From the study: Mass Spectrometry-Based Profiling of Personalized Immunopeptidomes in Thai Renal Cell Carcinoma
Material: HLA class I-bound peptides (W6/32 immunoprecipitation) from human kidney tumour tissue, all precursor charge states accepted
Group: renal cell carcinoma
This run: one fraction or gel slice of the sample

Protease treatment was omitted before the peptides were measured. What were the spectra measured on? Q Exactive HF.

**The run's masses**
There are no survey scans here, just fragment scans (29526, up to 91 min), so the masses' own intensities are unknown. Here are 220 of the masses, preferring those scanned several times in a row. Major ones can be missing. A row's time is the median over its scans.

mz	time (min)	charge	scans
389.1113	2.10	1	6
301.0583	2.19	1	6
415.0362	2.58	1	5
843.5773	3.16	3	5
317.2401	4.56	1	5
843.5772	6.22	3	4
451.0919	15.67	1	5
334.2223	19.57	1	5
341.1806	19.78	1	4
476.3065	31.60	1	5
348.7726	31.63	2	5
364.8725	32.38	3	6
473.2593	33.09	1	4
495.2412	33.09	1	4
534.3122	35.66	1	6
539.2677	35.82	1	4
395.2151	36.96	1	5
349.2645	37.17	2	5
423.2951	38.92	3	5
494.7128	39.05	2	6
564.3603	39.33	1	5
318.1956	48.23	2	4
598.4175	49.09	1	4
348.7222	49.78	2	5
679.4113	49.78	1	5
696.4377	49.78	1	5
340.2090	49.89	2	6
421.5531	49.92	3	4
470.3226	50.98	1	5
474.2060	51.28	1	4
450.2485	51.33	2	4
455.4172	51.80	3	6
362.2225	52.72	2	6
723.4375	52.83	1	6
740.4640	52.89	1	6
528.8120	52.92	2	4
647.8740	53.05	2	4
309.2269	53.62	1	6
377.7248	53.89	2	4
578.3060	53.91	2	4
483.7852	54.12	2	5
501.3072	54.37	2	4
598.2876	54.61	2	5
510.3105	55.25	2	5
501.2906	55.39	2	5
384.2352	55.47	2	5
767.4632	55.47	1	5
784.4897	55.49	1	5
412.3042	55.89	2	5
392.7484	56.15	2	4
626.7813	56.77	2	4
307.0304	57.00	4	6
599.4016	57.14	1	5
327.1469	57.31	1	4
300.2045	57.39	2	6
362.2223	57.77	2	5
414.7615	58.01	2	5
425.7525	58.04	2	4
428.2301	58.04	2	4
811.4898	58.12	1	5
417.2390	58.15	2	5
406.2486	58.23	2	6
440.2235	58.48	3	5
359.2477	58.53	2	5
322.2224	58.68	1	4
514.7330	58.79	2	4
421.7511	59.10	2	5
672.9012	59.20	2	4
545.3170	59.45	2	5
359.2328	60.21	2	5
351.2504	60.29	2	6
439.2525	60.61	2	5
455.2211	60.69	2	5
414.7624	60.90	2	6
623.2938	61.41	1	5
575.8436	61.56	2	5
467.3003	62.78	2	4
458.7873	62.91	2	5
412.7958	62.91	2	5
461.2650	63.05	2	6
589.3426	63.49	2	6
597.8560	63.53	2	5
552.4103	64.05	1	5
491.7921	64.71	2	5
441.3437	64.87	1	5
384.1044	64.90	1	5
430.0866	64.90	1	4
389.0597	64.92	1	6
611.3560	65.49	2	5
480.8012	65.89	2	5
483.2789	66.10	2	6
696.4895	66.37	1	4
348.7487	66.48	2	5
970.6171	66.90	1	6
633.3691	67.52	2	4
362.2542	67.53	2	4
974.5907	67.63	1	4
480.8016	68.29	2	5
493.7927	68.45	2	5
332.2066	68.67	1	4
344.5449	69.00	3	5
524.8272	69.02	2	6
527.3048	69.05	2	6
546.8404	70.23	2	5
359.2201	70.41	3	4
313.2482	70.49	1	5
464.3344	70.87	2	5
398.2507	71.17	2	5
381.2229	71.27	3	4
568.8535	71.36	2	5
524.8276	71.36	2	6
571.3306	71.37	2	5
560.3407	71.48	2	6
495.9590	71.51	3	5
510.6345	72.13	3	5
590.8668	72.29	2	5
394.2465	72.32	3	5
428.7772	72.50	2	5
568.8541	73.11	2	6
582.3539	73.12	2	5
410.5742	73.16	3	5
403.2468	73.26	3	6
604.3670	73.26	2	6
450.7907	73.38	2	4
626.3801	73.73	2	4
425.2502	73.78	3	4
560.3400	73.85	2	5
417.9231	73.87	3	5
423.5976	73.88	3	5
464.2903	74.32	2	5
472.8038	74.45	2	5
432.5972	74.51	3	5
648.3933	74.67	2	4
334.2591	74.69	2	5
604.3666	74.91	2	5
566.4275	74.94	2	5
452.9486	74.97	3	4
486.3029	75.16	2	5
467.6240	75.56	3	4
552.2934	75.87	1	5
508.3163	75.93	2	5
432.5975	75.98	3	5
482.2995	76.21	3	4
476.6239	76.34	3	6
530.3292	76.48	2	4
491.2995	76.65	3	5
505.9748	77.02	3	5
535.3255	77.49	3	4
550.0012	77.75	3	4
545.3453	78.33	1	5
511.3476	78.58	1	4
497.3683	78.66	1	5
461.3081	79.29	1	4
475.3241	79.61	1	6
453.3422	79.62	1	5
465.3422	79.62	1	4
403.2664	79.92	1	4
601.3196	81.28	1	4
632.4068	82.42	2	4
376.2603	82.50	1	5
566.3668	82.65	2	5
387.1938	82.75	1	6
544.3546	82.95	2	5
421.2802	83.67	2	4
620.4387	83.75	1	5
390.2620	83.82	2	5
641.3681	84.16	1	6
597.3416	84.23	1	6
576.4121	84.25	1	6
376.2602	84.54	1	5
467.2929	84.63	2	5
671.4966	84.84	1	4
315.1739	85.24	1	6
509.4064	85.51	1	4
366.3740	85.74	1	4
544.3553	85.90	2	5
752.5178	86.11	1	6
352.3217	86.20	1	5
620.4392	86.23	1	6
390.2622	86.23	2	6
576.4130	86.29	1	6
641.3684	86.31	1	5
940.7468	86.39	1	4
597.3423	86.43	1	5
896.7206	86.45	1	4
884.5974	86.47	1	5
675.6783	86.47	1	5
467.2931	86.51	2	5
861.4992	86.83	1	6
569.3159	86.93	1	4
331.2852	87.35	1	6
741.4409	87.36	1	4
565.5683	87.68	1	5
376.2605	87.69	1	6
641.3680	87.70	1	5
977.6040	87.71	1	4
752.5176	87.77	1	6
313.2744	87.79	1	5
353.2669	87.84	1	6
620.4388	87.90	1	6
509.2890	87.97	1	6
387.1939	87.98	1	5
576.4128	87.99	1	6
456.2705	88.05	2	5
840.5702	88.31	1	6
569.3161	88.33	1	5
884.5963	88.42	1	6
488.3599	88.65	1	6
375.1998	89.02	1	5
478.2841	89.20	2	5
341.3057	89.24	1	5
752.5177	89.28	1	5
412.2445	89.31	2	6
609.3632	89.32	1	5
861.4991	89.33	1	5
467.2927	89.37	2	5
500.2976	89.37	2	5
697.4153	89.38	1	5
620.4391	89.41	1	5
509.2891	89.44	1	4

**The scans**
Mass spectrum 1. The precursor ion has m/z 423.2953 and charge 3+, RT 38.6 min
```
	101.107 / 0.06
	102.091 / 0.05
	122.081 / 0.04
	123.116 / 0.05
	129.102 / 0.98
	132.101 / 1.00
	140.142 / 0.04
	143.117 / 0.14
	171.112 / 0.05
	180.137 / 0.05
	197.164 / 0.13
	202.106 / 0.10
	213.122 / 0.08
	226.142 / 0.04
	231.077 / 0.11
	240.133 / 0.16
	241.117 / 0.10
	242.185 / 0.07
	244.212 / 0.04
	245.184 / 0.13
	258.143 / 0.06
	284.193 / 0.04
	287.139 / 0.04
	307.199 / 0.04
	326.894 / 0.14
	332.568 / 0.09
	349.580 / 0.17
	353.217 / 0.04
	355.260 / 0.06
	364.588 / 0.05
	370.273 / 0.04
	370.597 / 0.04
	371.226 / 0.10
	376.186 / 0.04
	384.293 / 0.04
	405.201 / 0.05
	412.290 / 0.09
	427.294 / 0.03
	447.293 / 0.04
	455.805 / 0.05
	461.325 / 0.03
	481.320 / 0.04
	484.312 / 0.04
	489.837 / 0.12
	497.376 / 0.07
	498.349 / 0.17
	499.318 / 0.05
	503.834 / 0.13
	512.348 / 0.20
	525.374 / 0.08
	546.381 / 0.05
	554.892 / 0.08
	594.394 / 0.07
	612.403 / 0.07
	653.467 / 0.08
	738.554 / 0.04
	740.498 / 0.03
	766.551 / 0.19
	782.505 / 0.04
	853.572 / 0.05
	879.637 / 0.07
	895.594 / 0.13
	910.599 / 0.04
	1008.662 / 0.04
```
Leading candidate: KEIKIKLGILL, probability 99%
Source protein: Regulator of G-protein signaling 5 (RGS5, O15539)
Peak annotations:
- y1, 132.101
- y2, 245.184
- b2, 258.143
- b3, 371.226
- b4, 499.318
- b5, 612.403
- b6, 740.498
- b7^2, 427.294
- b8, 910.599
- b8^2, 455.805
- b9^2, 512.348
- b2-H2O, 240.133
- b2-NH3, 241.117
- b3-H2O, 353.217
- b5-H2O, 594.394
- b8-NH3^2, 447.293
- b9-NH3^2, 503.834
- a1, 101.107
- internal-LGI, 284.193
- internal-IKLG, 412.290
- internal-EIKI, 484.312

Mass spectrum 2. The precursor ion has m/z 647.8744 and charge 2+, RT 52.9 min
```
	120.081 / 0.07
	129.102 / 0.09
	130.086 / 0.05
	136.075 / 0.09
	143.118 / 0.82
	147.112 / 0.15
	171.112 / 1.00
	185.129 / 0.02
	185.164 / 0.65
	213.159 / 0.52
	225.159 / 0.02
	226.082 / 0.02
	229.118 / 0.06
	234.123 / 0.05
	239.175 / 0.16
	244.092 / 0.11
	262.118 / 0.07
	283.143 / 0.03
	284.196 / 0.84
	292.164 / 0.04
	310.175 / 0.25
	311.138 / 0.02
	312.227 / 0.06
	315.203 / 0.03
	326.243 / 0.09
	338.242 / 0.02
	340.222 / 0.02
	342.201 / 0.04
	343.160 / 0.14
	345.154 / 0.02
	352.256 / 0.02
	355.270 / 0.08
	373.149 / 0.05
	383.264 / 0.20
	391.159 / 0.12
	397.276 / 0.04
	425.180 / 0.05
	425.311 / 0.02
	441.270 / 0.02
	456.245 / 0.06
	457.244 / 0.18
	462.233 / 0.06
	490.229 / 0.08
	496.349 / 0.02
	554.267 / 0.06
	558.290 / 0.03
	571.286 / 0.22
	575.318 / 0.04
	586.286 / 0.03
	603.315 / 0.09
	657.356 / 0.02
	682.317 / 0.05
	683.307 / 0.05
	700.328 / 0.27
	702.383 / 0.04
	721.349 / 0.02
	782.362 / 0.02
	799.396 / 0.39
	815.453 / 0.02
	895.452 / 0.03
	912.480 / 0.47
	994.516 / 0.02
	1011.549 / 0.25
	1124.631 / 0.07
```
Leading candidate: AVIVLVENFYK, probability 99%
Source protein: Protein S100-A16 (S100A16, Q96FQ6)
Peak annotations:
- y1, 147.112
- y2, 310.175
- y3, 457.244
- y4, 571.286
- y5, 700.328
- y6, 799.396
- y7, 912.480
- y8, 1011.549
- y9, 1124.631
- b2, 171.112
- b3, 284.196
- b4, 383.264
- b5, 496.349
- y1-H2O, 129.102
- y1-NH3, 130.086
- y2-H2O, 292.164
- y5-H2O, 682.317
- y5-NH3, 683.307
- y7-NH3, 895.452
- y8-NH3, 994.516
- a2, 143.118
- a4, 355.270
- internal-VI-CO, 185.164
- internal-VI, 213.159
- internal-EN-H2O, 226.082
- internal-VE, 229.118
- internal-NF-CO, 234.123
- internal-EN, 244.092
- internal-NF, 262.118
- internal-FY-CO, 283.143
- internal-FY, 311.138
- internal-VIV, 312.227
- internal-IVL, 326.243
- internal-LVE, 342.201
- internal-VEN, 343.160
- internal-ENF-H2O, 373.149
- internal-ENF, 391.159
- internal-NFY, 425.180
- internal-VIVL, 425.311
- internal-VLVE, 441.270
- internal-LVEN, 456.245
- internal-VENF, 490.229
- Imm-F, 120.081
- Imm-Y, 136.075

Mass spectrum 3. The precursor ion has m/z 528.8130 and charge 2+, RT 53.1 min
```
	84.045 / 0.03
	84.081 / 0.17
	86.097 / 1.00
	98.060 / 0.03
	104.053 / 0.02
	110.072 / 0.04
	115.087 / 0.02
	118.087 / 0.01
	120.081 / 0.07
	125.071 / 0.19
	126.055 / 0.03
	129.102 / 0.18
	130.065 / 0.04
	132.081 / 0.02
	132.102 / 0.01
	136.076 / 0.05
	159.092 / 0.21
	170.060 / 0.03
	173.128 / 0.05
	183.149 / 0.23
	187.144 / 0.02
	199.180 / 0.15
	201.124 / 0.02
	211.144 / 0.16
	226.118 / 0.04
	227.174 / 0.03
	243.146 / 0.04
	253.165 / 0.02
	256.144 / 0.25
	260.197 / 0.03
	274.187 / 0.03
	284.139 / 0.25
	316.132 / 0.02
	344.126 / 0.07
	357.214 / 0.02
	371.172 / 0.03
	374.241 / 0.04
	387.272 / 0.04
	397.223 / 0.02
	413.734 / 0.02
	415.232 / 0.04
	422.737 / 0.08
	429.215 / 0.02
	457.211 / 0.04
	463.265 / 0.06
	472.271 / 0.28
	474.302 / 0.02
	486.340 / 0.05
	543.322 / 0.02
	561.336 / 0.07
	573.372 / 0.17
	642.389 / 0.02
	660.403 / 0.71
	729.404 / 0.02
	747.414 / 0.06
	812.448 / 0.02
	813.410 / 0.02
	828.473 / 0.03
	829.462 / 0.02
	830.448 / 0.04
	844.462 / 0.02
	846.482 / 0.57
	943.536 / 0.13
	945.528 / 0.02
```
Leading candidate: LPWSSVLRV, probability 99%
Source protein: TBC1 domain family member 10A (TBC1D10A, Q9BXI6)
Peak annotations:
- y1, 118.087
- y2, 274.187
- y3, 387.272
- y4, 486.340
- y5, 573.372
- y6, 660.403
- y7, 846.482
- y8, 943.536
- y8^2, 472.271
- b2, 211.144
- b3, 397.223
- y6-H2O, 642.389
- y7-H2O, 828.473
- y7-NH3, 829.462
- y7-NH3^2, 415.232
- y8-H2O^2, 463.265
- a2, 183.149
- internal-PW-CO, 256.144
- internal-PW, 284.139
- internal-PWS, 371.172
- Imm-L/I, 86.097
- Imm-W, 159.092

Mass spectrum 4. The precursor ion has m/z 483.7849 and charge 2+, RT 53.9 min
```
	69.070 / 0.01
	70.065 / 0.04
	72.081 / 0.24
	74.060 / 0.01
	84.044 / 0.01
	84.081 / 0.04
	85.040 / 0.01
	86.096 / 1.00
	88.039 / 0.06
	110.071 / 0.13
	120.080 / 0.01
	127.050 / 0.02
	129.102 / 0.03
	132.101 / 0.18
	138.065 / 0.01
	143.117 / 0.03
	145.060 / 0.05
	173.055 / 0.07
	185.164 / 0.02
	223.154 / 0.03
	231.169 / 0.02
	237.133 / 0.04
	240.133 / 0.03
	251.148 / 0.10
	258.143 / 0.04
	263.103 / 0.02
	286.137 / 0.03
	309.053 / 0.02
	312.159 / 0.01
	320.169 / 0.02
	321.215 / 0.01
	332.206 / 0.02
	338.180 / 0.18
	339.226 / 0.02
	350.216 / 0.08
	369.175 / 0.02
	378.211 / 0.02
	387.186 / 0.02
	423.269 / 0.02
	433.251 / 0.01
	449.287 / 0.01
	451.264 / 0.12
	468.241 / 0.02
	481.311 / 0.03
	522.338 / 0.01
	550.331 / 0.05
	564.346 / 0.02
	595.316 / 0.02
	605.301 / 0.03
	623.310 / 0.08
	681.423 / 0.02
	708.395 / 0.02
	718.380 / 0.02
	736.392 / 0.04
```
Leading candidate: DGLTVHLVI, probability 99%
Source protein: Ubiquilin-3 (UBQLN3, Q9H347) (or a close relative)
Peak annotations:
- y1, 132.101
- y2, 231.169
- y4, 481.311
- y6, 681.423
- b2, 173.055
- b3, 286.137
- b4, 387.186
- b6, 623.310
- b6^2, 312.159
- b7, 736.392
- b4-H2O, 369.175
- b5-H2O, 468.241
- b6-H2O, 605.301
- b7-H2O, 718.380
- a1, 88.039
- a2, 145.060
- a3, 258.143
- a6, 595.316
- a7, 708.395
- internal-HL-CO, 223.154
- internal-VH, 237.133
- internal-HL, 251.148
- internal-TVH-H2O, 320.169
- internal-TVH, 338.180
- internal-VHL, 350.216
- internal-VHLV, 449.287
- internal-LTVH, 451.264
- Imm-V, 72.081
- Imm-T, 74.060
- Imm-L/I, 86.096
- Imm-H, 110.071

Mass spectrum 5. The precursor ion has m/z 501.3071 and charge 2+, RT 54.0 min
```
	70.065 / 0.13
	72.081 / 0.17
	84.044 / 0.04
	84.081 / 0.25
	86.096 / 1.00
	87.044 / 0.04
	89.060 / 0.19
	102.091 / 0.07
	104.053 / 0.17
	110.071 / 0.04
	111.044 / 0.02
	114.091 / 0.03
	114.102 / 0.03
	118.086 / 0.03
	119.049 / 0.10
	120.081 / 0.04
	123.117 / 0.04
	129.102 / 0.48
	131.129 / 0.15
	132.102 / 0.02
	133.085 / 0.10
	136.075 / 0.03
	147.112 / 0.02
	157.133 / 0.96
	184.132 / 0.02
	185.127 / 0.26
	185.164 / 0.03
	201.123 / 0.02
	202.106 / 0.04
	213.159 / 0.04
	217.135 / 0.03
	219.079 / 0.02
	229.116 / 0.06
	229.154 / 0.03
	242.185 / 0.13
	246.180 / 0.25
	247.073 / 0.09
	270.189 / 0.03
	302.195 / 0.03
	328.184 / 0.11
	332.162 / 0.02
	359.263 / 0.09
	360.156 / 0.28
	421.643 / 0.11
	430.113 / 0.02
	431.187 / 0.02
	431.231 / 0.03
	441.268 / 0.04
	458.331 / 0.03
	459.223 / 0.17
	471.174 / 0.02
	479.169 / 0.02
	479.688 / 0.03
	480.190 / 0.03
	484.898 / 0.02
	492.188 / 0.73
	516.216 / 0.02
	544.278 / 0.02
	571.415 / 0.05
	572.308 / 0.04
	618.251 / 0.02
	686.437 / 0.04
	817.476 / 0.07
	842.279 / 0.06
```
Leading candidate: AIMDIVIKV, probability 99%
Source protein: Eukaryotic translation initiation factor 2-alpha kinase 3 (EIF2AK3, Q9NZJ5)
Peak annotations:
- y1, 118.086
- y2, 246.180
- y3, 359.263
- y4, 458.331
- y5, 571.415
- y6, 686.437
- y7, 817.476
- b2, 185.127
- b5, 544.278
- y2-NH3, 229.154
- a2, 157.133
- internal-IV-CO, 185.164
- internal-DI-CO, 201.123
- internal-IV, 213.159
- internal-MD-CO, 219.079
- internal-DI, 229.116
- internal-IK, 242.185
- internal-MD, 247.073
- internal-DIV, 328.184
- internal-IMD, 360.156
- internal-DIVI, 441.268
- internal-MDIV, 459.223
- Imm-V, 72.081
- Imm-K-NH3, 84.081
- Imm-L/I, 86.096
- Imm-M, 104.053

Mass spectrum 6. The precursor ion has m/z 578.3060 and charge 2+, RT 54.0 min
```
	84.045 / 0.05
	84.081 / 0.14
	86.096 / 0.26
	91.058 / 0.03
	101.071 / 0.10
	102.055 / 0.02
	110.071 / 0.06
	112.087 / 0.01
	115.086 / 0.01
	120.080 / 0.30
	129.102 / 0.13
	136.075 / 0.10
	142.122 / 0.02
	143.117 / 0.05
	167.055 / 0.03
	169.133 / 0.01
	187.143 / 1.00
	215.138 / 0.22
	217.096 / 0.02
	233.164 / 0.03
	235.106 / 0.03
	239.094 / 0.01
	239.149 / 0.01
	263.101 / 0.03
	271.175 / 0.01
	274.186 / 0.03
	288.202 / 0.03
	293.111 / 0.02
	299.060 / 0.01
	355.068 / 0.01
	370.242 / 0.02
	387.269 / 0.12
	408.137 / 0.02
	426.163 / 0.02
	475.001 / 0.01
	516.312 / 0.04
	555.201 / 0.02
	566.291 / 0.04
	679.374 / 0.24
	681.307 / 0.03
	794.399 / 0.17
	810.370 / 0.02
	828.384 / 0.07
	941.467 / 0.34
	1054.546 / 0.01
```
Leading candidate: TLFDYEVRL, probability 99%
Source protein: E3 ubiquitin-protein ligase UHRF1 (UHRF1, Q96T88)
Peak annotations:
- y2, 288.202
- y3, 387.269
- y4, 516.312
- y5, 679.374
- y6, 794.399
- y7, 941.467
- y8, 1054.546
- b2, 215.138
- y2-NH3, 271.175
- y3-NH3, 370.242
- a2, 187.143
- internal-FD-CO, 235.106
- internal-FD, 263.101
- internal-YE, 293.111
- internal-DYE, 408.137
- internal-FDY, 426.163
- Imm-E-H2O, 84.045
- Imm-L/I, 86.096
- Imm-E, 102.055
- Imm-R-NH3, 112.087
- Imm-F, 120.080
- Imm-Y, 136.075

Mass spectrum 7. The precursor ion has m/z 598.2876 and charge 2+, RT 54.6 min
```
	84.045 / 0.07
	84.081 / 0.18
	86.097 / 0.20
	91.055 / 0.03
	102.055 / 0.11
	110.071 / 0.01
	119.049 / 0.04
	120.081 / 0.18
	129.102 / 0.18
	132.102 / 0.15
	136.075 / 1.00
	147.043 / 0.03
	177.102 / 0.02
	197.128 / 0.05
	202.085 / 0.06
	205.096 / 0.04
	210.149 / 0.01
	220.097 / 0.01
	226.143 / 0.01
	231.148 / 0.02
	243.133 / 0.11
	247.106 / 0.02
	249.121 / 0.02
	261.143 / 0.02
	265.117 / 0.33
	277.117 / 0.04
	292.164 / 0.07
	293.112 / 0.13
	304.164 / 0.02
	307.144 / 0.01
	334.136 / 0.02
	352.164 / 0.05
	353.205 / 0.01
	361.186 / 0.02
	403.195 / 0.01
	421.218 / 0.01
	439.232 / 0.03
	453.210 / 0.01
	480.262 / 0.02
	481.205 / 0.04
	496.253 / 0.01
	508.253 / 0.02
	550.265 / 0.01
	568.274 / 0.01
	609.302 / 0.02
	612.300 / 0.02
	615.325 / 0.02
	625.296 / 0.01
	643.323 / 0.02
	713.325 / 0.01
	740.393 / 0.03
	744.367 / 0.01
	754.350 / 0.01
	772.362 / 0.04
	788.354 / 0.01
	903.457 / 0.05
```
Leading candidate: YEYKFGFEL, probability 99%
Source protein: Thioredoxin-interacting protein (TXNIP, Q9H3M7)
Peak annotations:
- y1, 132.102
- y2, 261.143
- y5, 612.300
- y6, 740.393
- y7, 903.457
- b2, 293.112
- b6, 788.354
- y2-H2O, 243.133
- b5-H2O, 713.325
- a2, 265.117
- internal-FG-CO, 177.102
- internal-FG, 205.096
- internal-FE-CO, 249.121
- internal-FE, 277.117
- internal-YK, 292.164
- internal-GFE, 334.136
- internal-FGF, 352.164
- internal-YKF, 439.232
- internal-FGFE, 481.205
- internal-YKFG, 496.253
- internal-EYKF, 568.274
- Imm-E-H2O, 84.045
- Imm-K-NH3, 84.081
- Imm-L/I, 86.097
- Imm-E, 102.055
- Imm-F, 120.081
- Imm-Y, 136.075

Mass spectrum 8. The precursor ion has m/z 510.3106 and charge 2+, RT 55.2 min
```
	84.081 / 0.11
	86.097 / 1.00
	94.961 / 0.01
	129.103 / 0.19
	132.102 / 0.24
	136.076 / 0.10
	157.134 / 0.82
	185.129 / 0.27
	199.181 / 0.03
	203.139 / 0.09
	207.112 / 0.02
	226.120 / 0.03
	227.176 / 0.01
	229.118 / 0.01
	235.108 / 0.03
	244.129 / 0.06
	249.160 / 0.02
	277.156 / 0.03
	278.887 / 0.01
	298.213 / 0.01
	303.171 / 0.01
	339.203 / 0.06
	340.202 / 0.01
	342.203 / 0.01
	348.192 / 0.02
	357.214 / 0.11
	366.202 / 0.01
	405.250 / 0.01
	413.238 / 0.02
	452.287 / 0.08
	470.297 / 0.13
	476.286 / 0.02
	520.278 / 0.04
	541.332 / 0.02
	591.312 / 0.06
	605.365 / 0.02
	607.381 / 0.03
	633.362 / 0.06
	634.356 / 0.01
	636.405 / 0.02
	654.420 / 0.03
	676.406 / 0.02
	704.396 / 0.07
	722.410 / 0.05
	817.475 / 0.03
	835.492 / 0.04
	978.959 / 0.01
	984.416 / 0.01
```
Leading candidate: ALLDKLYAL, probability 99%
Source protein: U3 small nucleolar ribonucleoprotein protein IMP3 (IMP3, Q9NV31)
Peak annotations:
- y1, 132.102
- y2, 203.139
- y3, 366.202
- y5, 607.381
- y6, 722.410
- y7, 835.492
- b2, 185.129
- b3, 298.213
- b4, 413.238
- b5, 541.332
- b6, 654.420
- b7, 817.475
- y3-H2O, 348.192
- y6-H2O, 704.396
- b6-H2O, 636.405
- a2, 157.134
- internal-LL-CO, 199.181
- internal-YA-CO, 207.112
- internal-LL, 227.176
- internal-LD, 229.118
- internal-YA, 235.108
- internal-DK, 244.129
- internal-LY-CO, 249.160
- internal-LY, 277.156
- internal-LLD, 342.203
- internal-LDK, 357.214
- internal-KLY, 405.250
- internal-LLDK, 470.297
- internal-KLYA, 476.286
- internal-DKLY, 520.278
- Imm-K-NH3, 84.081
- Imm-L/I, 86.097
- Imm-Y, 136.076

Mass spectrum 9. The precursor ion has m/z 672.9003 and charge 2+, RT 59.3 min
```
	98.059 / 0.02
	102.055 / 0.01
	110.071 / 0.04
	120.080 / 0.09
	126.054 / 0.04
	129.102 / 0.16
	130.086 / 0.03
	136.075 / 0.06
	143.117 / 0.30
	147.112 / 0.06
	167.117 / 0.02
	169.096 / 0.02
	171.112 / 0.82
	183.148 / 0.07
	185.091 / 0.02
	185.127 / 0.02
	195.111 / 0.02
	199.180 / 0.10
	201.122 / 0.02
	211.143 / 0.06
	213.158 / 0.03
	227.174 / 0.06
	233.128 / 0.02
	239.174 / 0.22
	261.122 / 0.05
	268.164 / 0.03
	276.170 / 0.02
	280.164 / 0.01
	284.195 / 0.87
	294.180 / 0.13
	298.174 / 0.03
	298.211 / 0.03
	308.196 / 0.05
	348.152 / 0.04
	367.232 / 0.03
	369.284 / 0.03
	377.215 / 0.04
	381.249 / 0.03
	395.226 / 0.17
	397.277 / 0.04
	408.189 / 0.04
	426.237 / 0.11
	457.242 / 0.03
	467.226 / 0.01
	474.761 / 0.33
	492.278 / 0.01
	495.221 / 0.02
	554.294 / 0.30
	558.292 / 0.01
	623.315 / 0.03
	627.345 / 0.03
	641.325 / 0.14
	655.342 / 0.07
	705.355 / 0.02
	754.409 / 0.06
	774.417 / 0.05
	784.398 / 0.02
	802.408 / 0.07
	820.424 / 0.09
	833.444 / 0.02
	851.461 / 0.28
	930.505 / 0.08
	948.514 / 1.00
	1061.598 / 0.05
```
Leading candidate: AVILPPLSPYFK, probability 99%
Source protein: NADH dehydrogenase [ubiquinone] 1 alpha subcomplex subunit 3 (NDUFA3, O95167)
Peak annotations:
- y1, 147.112
- y2, 294.180
- y3, 457.242
- y4, 554.294
- y5, 641.325
- y6, 754.409
- y7, 851.461
- y7^2, 426.237
- y8, 948.514
- y8^2, 474.761
- y9, 1061.598
- b2, 171.112
- b3, 284.195
- b4, 397.277
- y1-H2O, 129.102
- y1-NH3, 130.086
- y2-H2O, 276.170
- y5-H2O, 623.315
- y7-H2O, 833.444
- y8-H2O, 930.505
- a2, 143.117
- a4, 369.284
- internal-PP-CO, 167.117
- internal-LP-CO, 183.148
- internal-SP, 185.091
- internal-PP, 195.111
- internal-IL-CO, 199.180
- internal-LS, 201.122
- internal-LP, 211.143
- internal-VI, 213.158
- internal-IL, 227.174
- internal-PY-CO, 233.128
- internal-PY, 261.122
- internal-PLS-H2O, 280.164
- internal-PLS, 298.174
- internal-LPP, 308.196
- internal-SPY, 348.152
- internal-PPLS, 395.226
- internal-PYF, 408.189
- internal-PPLSP, 492.278
- internal-SPYF, 495.221
- internal-PLSPY, 558.292
- internal-PPLSPY, 655.342
- internal-PLSPYF, 705.355
- Imm-F, 120.080
- Imm-Y, 136.075

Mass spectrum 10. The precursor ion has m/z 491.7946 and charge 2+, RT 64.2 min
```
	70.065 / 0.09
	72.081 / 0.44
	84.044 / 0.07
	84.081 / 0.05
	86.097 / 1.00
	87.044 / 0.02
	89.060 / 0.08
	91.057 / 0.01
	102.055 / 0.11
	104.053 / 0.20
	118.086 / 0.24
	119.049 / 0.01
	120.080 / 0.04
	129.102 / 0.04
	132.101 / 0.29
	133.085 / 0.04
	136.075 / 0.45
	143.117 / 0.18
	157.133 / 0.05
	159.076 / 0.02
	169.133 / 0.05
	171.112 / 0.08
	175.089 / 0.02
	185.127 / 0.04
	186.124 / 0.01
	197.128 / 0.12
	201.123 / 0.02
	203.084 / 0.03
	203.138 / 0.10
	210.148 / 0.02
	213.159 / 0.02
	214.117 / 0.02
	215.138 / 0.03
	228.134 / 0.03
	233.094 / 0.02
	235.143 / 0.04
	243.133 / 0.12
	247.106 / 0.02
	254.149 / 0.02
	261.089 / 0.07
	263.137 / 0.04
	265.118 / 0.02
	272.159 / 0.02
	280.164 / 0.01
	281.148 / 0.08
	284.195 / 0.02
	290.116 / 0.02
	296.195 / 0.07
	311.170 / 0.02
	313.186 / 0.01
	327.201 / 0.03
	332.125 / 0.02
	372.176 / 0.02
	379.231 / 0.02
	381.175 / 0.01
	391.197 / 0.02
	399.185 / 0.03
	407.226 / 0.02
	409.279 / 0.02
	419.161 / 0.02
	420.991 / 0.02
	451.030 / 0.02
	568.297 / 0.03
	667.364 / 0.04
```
Leading candidate: LEEPVVLAL, probability 99%
Source protein: Aldo-keto reductase family 1 member A1 (AKR1A1, P14550)
Peak annotations:
- y1, 132.101
- y2, 203.138
- b2, 243.133
- b3, 372.176
- b5, 568.297
- b6, 667.364
- y2-H2O, 185.127
- a2, 215.138
- internal-PV-CO, 169.133
- internal-PV, 197.128
- internal-VL, 213.159
- internal-VLA, 284.195
- internal-PVV, 296.195
- internal-PVVL, 409.279
- Imm-P, 70.065
- Imm-V, 72.081
- Imm-E-H2O, 84.044
- Imm-L/I, 86.097
- Imm-E, 102.055

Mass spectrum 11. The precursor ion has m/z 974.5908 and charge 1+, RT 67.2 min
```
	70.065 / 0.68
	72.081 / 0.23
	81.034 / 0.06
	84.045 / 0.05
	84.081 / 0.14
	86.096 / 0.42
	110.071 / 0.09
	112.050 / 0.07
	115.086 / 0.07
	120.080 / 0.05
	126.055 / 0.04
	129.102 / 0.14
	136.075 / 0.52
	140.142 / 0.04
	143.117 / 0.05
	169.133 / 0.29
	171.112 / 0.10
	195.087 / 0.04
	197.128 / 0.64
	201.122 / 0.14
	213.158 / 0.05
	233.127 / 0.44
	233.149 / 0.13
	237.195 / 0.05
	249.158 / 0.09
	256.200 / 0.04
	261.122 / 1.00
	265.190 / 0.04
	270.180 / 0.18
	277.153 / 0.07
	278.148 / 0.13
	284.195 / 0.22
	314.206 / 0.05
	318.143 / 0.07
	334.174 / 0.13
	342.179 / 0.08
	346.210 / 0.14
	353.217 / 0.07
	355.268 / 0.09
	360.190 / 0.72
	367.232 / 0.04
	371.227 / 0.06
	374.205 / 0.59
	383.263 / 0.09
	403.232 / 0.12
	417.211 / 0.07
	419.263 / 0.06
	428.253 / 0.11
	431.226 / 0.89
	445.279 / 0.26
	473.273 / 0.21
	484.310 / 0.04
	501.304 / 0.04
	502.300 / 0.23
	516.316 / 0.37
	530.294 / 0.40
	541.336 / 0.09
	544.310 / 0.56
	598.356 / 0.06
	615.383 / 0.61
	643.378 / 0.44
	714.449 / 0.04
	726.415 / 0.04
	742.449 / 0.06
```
Leading candidate: VPYIGIVTI, probability 99%
Source protein: Signal peptidase complex catalytic subunit SEC11A (SEC11A, P67812)
Peak annotations:
- y2, 233.149
- b2, 197.128
- b3, 360.190
- b4, 473.273
- b5, 530.294
- b6, 643.378
- b7, 742.449
- y3-H2O, 314.206
- y5-H2O, 484.310
- a2, 169.133
- a4, 445.279
- a5, 502.300
- a6, 615.383
- a7, 714.449
- internal-GIV, 270.180
- internal-IGI, 284.195
- internal-YIG, 334.174
- internal-GIVT, 371.227
- internal-PYI, 374.205
- internal-IGIV, 383.263
- internal-PYIG, 431.226
- internal-PYIGI, 544.310
- Imm-P, 70.065
- Imm-V, 72.081
- Imm-L/I, 86.096
- Imm-Y, 136.075

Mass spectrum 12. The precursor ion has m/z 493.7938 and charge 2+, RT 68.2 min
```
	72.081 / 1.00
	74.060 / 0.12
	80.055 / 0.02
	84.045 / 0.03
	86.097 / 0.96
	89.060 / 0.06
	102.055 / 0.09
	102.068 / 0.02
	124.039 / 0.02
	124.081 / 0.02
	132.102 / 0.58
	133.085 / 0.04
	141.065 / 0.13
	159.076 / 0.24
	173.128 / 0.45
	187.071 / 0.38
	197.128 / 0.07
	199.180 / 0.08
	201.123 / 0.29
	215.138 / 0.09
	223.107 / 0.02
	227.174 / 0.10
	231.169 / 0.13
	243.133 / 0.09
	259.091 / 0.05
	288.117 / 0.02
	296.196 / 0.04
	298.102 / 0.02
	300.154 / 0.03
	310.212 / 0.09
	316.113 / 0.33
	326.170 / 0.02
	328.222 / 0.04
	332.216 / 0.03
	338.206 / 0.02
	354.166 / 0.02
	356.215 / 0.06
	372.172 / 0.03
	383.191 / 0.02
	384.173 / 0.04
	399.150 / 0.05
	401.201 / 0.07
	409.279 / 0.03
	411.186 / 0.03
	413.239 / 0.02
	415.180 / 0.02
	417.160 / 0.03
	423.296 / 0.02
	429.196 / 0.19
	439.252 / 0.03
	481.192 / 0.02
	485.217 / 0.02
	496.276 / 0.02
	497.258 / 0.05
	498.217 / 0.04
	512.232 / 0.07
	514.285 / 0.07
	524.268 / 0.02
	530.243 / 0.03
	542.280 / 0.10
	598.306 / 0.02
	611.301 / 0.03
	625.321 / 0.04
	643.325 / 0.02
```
Leading candidate: GEEILITVL, probability 99%
Source protein: Eukaryotic translation initiation factor 5A-1 (EIF5A, P63241) (or a close relative)
Peak annotations:
- y1, 132.102
- y2, 231.169
- y3, 332.216
- b2, 187.071
- b3, 316.113
- b4, 429.196
- b5, 542.280
- b3-H2O, 298.102
- b4-H2O, 411.186
- b5-H2O, 524.268
- a2, 159.076
- a3, 288.117
- a4, 401.201
- a5, 514.285
- internal-TV-CO, 173.128
- internal-IT-H2O, 197.128
- internal-IL-CO, 199.180
- internal-TV, 201.123
- internal-IT, 215.138
- internal-IL, 227.174
- internal-EI, 243.133
- internal-EE, 259.091
- internal-LIT-H2O, 310.212
- internal-LIT, 328.222
- internal-EIL-H2O, 338.206
- internal-EEI-H2O, 354.166
- internal-EIL, 356.215
- internal-EEI, 372.172
- Imm-V, 72.081
- Imm-T, 74.060
- Imm-E-H2O, 84.045
- Imm-L/I, 86.097
- Imm-E, 102.055

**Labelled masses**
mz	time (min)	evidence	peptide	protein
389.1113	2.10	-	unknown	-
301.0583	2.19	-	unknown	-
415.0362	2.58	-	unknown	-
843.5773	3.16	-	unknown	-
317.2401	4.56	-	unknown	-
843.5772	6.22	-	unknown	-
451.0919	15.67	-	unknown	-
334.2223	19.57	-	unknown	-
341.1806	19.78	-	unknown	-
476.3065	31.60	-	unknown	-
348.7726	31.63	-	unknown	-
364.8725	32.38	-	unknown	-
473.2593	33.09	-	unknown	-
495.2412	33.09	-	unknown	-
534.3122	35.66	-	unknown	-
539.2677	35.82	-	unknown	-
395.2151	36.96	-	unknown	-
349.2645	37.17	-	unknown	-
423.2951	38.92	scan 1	KEIKIKLGILL	RGS5
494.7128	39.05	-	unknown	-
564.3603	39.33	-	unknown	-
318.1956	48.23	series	likely a PEG-type polymer or detergent, one of a series 44.026 Da apart in neutral mass	-
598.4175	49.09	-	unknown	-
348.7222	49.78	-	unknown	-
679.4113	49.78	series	likely a PEG-type polymer or detergent, one of a series 44.026 Da apart in neutral mass	-
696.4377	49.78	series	likely a PEG-type polymer or detergent, one of a series 44.026 Da apart in neutral mass	-
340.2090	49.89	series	likely a PEG-type polymer or detergent, one of a series 44.026 Da apart in neutral mass	-
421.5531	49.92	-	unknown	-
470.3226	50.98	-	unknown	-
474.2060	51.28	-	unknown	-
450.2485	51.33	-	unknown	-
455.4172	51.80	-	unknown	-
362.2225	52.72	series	likely a PEG-type polymer or detergent, one of a series 44.026 Da apart in neutral mass	-
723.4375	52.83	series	likely a PEG-type polymer or detergent, one of a series 44.026 Da apart in neutral mass	-
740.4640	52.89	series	likely a PEG-type polymer or detergent, one of a series 44.026 Da apart in neutral mass	-
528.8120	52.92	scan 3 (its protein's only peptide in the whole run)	LPWSSVLRV	TBC1D10A (rests on one peptide)
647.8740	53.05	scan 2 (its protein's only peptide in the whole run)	AVIVLVENFYK	S100A16 (rests on one peptide)
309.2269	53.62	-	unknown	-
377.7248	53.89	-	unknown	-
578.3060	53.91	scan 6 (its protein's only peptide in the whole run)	TLFDYEVRL	UHRF1 (rests on one peptide)
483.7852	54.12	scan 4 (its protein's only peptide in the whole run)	DGLTVHLVI	UBQLN3 (or a close relative) (rests on one peptide)
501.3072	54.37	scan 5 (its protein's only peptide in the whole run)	AIMDIVIKV	EIF2AK3 (rests on one peptide)
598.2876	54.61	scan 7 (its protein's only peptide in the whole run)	YEYKFGFEL	TXNIP (rests on one peptide)
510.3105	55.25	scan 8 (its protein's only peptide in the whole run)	ALLDKLYAL	IMP3 (rests on one peptide)
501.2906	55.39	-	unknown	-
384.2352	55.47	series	likely a PEG-type polymer or detergent, one of a series 44.026 Da apart in neutral mass	-
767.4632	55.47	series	likely a PEG-type polymer or detergent, one of a series 44.026 Da apart in neutral mass	-
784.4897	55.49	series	likely a PEG-type polymer or detergent, one of a series 44.026 Da apart in neutral mass	-
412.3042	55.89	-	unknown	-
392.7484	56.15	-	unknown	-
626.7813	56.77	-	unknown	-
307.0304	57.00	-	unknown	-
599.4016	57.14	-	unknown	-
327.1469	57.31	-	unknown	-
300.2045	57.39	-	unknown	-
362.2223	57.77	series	likely a PEG-type polymer or detergent, one of a series 44.026 Da apart in neutral mass	-
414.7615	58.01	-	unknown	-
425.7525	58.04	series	likely a PEG-type polymer or detergent, one of a series 44.026 Da apart in neutral mass	-
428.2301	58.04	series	likely a PEG-type polymer or detergent, one of a series 44.026 Da apart in neutral mass	-
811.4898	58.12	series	likely a PEG-type polymer or detergent, one of a series 44.026 Da apart in neutral mass	-
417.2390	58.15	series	likely a PEG-type polymer or detergent, one of a series 44.026 Da apart in neutral mass	-
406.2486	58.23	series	likely a PEG-type polymer or detergent, one of a series 44.026 Da apart in neutral mass	-
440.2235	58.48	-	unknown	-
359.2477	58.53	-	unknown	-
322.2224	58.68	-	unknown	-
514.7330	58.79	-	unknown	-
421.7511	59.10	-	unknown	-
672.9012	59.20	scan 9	AVILPPLSPYFK	NDUFA3
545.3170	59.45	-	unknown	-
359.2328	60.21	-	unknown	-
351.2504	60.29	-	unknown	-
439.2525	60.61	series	likely a PEG-type polymer or detergent, one of a series 44.026 Da apart in neutral mass	-
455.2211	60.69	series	likely a PEG-type polymer or detergent, one of a series 44.026 Da apart in neutral mass	-
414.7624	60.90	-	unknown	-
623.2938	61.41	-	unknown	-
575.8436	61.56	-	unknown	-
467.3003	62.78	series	likely a PEG-type polymer or detergent, one of a series 44.026 Da apart in neutral mass	-
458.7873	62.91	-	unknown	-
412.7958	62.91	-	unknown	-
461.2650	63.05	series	likely a PEG-type polymer or detergent, one of a series 44.026 Da apart in neutral mass	-
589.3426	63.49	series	likely a PEG-type polymer or detergent, one of a series 44.026 Da apart in neutral mass	-
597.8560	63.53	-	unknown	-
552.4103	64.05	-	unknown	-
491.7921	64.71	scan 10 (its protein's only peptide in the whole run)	LEEPVVLAL	AKR1A1 (rests on one peptide)
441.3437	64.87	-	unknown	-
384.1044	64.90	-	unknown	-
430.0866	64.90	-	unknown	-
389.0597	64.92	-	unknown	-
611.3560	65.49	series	likely a PEG-type polymer or detergent, one of a series 44.026 Da apart in neutral mass	-
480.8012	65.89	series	likely a PEG-type polymer or detergent, one of a series 44.026 Da apart in neutral mass	-
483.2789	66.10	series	likely a PEG-type polymer or detergent, one of a series 44.026 Da apart in neutral mass	-
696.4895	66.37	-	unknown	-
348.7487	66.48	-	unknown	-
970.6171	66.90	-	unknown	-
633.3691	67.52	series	likely a PEG-type polymer or detergent, one of a series 44.026 Da apart in neutral mass	-
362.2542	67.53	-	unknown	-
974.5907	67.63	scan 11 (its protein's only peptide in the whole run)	VPYIGIVTI	SEC11A (rests on one peptide)
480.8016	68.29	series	likely a PEG-type polymer or detergent, one of a series 44.026 Da apart in neutral mass	-
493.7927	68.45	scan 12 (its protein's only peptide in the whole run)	GEEILITVL	EIF5A (or a close relative) (rests on one peptide)
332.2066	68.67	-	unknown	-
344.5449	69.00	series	likely a PEG-type polymer or detergent, one of a series 44.026 Da apart in neutral mass	-
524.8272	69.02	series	likely a PEG-type polymer or detergent, one of a series 44.026 Da apart in neutral mass	-
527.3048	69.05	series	likely a PEG-type polymer or detergent, one of a series 44.026 Da apart in neutral mass	-
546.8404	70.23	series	likely a PEG-type polymer or detergent, one of a series 44.026 Da apart in neutral mass	-
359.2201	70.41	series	likely a PEG-type polymer or detergent, one of a series 44.026 Da apart in neutral mass	-
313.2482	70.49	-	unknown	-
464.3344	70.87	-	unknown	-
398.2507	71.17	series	likely a PEG-type polymer or detergent, one of a series 44.026 Da apart in neutral mass	-
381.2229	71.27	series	likely a PEG-type polymer or detergent, one of a series 44.026 Da apart in neutral mass	-
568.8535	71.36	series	likely a PEG-type polymer or detergent, one of a series 44.026 Da apart in neutral mass	-
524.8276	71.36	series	likely a PEG-type polymer or detergent, one of a series 44.026 Da apart in neutral mass	-
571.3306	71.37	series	likely a PEG-type polymer or detergent, one of a series 44.026 Da apart in neutral mass	-
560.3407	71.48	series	likely a PEG-type polymer or detergent, one of a series 44.026 Da apart in neutral mass	-
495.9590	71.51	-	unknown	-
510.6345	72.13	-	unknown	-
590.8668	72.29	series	likely a PEG-type polymer or detergent, one of a series 44.026 Da apart in neutral mass	-
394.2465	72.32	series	likely a PEG-type polymer or detergent, one of a series 44.026 Da apart in neutral mass	-
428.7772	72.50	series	likely a PEG-type polymer or detergent, one of a series 44.026 Da apart in neutral mass	-
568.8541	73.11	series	likely a PEG-type polymer or detergent, one of a series 44.026 Da apart in neutral mass	-
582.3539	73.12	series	likely a PEG-type polymer or detergent, one of a series 44.026 Da apart in neutral mass	-
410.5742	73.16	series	likely a PEG-type polymer or detergent, one of a series 44.026 Da apart in neutral mass	-
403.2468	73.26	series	likely a PEG-type polymer or detergent, one of a series 44.026 Da apart in neutral mass	-
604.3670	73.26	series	likely a PEG-type polymer or detergent, one of a series 44.026 Da apart in neutral mass	-
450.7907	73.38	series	likely a PEG-type polymer or detergent, one of a series 44.026 Da apart in neutral mass	-
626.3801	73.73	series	likely a PEG-type polymer or detergent, one of a series 44.026 Da apart in neutral mass	-
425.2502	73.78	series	likely a PEG-type polymer or detergent, one of a series 44.026 Da apart in neutral mass	-
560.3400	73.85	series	likely a PEG-type polymer or detergent, one of a series 44.026 Da apart in neutral mass	-
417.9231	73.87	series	likely a PEG-type polymer or detergent, one of a series 44.026 Da apart in neutral mass	-
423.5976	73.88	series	likely a PEG-type polymer or detergent, one of a series 44.026 Da apart in neutral mass	-
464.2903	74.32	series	likely a PEG-type polymer or detergent, one of a series 44.026 Da apart in neutral mass	-
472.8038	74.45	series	likely a PEG-type polymer or detergent, one of a series 44.026 Da apart in neutral mass	-
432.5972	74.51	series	likely a PEG-type polymer or detergent, one of a series 44.026 Da apart in neutral mass	-
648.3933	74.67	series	likely a PEG-type polymer or detergent, one of a series 44.026 Da apart in neutral mass	-
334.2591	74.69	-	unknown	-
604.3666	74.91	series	likely a PEG-type polymer or detergent, one of a series 44.026 Da apart in neutral mass	-
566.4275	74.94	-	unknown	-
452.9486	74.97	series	likely a PEG-type polymer or detergent, one of a series 44.026 Da apart in neutral mass	-
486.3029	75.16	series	likely a PEG-type polymer or detergent, one of a series 44.026 Da apart in neutral mass	-
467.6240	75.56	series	likely a PEG-type polymer or detergent, one of a series 44.026 Da apart in neutral mass	-
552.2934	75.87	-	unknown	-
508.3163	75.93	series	likely a PEG-type polymer or detergent, one of a series 44.026 Da apart in neutral mass	-
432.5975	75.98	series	likely a PEG-type polymer or detergent, one of a series 44.026 Da apart in neutral mass	-
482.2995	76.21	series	likely a PEG-type polymer or detergent, one of a series 44.026 Da apart in neutral mass	-
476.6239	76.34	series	likely a PEG-type polymer or detergent, one of a series 44.026 Da apart in neutral mass	-
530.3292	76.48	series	likely a PEG-type polymer or detergent, one of a series 44.026 Da apart in neutral mass	-
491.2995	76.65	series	likely a PEG-type polymer or detergent, one of a series 44.026 Da apart in neutral mass	-
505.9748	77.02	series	likely a PEG-type polymer or detergent, one of a series 44.026 Da apart in neutral mass	-
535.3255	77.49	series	likely a PEG-type polymer or detergent, one of a series 44.026 Da apart in neutral mass	-
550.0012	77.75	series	likely a PEG-type polymer or detergent, one of a series 44.026 Da apart in neutral mass	-
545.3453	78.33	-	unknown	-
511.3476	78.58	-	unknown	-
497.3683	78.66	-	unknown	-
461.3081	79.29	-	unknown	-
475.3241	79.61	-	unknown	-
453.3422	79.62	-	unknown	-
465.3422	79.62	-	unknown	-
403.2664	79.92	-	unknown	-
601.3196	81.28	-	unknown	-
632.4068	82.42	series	likely a PEG-type polymer or detergent, one of a series 44.026 Da apart in neutral mass	-
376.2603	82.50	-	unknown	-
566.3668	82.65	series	likely a PEG-type polymer or detergent, one of a series 44.026 Da apart in neutral mass	-
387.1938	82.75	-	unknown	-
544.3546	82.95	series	likely a PEG-type polymer or detergent, one of a series 44.026 Da apart in neutral mass	-
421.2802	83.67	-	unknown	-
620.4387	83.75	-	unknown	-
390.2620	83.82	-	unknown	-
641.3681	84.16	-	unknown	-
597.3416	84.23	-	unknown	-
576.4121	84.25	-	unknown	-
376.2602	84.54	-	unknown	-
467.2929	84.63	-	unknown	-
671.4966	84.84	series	likely a PEG-type polymer or detergent, one of a series 44.026 Da apart in neutral mass	-
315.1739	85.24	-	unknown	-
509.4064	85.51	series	likely a PEG-type polymer or detergent, one of a series 44.026 Da apart in neutral mass	-
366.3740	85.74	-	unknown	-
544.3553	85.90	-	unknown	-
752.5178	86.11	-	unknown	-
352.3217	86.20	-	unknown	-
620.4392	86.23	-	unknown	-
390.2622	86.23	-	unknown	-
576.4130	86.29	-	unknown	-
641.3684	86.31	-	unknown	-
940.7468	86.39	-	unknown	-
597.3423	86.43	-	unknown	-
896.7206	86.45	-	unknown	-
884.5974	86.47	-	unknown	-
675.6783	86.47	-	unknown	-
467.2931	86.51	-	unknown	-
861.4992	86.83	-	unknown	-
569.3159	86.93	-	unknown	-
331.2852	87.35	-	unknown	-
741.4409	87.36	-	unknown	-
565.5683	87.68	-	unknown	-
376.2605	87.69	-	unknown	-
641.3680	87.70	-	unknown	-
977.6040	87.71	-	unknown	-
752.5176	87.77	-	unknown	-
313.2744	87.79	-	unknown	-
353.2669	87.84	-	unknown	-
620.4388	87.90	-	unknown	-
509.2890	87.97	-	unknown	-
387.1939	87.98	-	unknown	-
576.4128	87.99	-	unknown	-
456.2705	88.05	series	likely a PEG-type polymer or detergent, one of a series 44.026 Da apart in neutral mass	-
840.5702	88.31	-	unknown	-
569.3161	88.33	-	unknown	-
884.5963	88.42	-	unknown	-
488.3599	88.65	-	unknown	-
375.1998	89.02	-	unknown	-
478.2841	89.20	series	likely a PEG-type polymer or detergent, one of a series 44.026 Da apart in neutral mass	-
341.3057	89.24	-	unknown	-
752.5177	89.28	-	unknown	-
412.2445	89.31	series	likely a PEG-type polymer or detergent, one of a series 44.026 Da apart in neutral mass	-
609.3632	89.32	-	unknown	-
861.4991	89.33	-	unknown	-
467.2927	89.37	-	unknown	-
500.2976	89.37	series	likely a PEG-type polymer or detergent, one of a series 44.026 Da apart in neutral mass	-
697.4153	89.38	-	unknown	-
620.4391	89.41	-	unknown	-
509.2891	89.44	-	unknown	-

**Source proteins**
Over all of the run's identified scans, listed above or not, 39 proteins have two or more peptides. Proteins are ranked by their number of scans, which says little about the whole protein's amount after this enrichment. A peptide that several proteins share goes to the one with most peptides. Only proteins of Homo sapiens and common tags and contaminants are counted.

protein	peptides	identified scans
Nesprin-2 (SYNE2, Q8WXH0)	5	10
SEC14-like protein 1 (SEC14L1, Q92503)	4	8
EH domain-containing protein 4 (EHD4, Q9H223)	3	6
Signal transducer and activator of transcription 1-alpha/beta (STAT1, P42224)	3	5
Low-density lipoprotein receptor-related protein 8 (LRP8, Q14114) (or a close relative)	2	5
NADH dehydrogenase [ubiquinone] 1 alpha subcomplex subunit 3 (NDUFA3, O95167)	2	5
Glucose-6-phosphate exchanger SLC37A4 (SLC37A4, O43826)	2	5
Regulator of G-protein signaling 5 (RGS5, O15539)	2	5
Keratin, type I cytoskeletal 18 (KRT18, P05783)	2	5
Heat shock factor protein 4 (HSF4, Q9ULV5)	2	5
Lysine-specific demethylase 5B (KDM5B, Q9UGL1)	2	4
ORM1-like protein 3 (ORMDL3, Q8N138)	2	4
Kinesin-associated protein 3 (KIFAP3, Q92845)	2	4
Mediator of RNA polymerase II transcription subunit 23 (MED23, Q9ULK4)	2	4
Ankyrin repeat and KH domain-containing protein 1 (ANKHD1, Q8IWZ3)	2	4
Alpha-enolase (ENO1, P06733) (or a close relative)	2	4
Signal peptidase complex catalytic subunit SEC11C (SEC11C, Q9BY50)	2	4
Clathrin heavy chain 1 (CLTC, Q00610)	2	4
Stearoyl-CoA desaturase (SCD, O00767)	3	3
Spatacsin (SPG11, Q96JI7)	3	3
Aspartate aminotransferase, cytoplasmic (GOT1, P17174)	2	3
Adenylate kinase 2, mitochondrial (AK2, P54819)	2	3
Fatty acid CoA ligase Acsl3 (ACSL3, O95573)	2	3
EH domain-containing protein 2 (EHD2, Q9NZN4)	2	3
E3 ubiquitin-protein ligase UBR4 (UBR4, Q5T4S7)	2	3
Leucine--tRNA ligase, cytoplasmic (LARS1, Q9P2J5)	2	3
Probable E3 ubiquitin-protein ligase HERC4 (HERC4, Q5GLZ8)	2	3
Protein mono-ADP-ribosyltransferase PARP10 (PARP10, Q53GL7)	2	3
N-acetylgalactosamine kinase (GALK2, Q01415)	2	2
GRAM domain-containing protein 4 (GRAMD4, Q6IC98)	2	2
Histone-lysine N-methyltransferase 2A (KMT2A, Q03164)	2	2
GPI-anchor transamidase component PIGU (PIGU, Q9H490)	2	2
Transmembrane protein 234 (TMEM234, Q8WY98)	2	2
Eukaryotic translation initiation factor 3 subunit M (EIF3M, Q7L2H7)	2	2
Unconventional myosin-Ib (MYO1B, O43795)	2	2
Sister chromatid cohesion protein PDS5 homolog A (PDS5A, Q29RF7)	2	2
Annexin A1 (ANXA1, P04083)	2	2
Neuropilin-1 (NRP1, O14786)	2	2
Nuclear pore complex protein Nup155 (NUP155, O75694)	2	2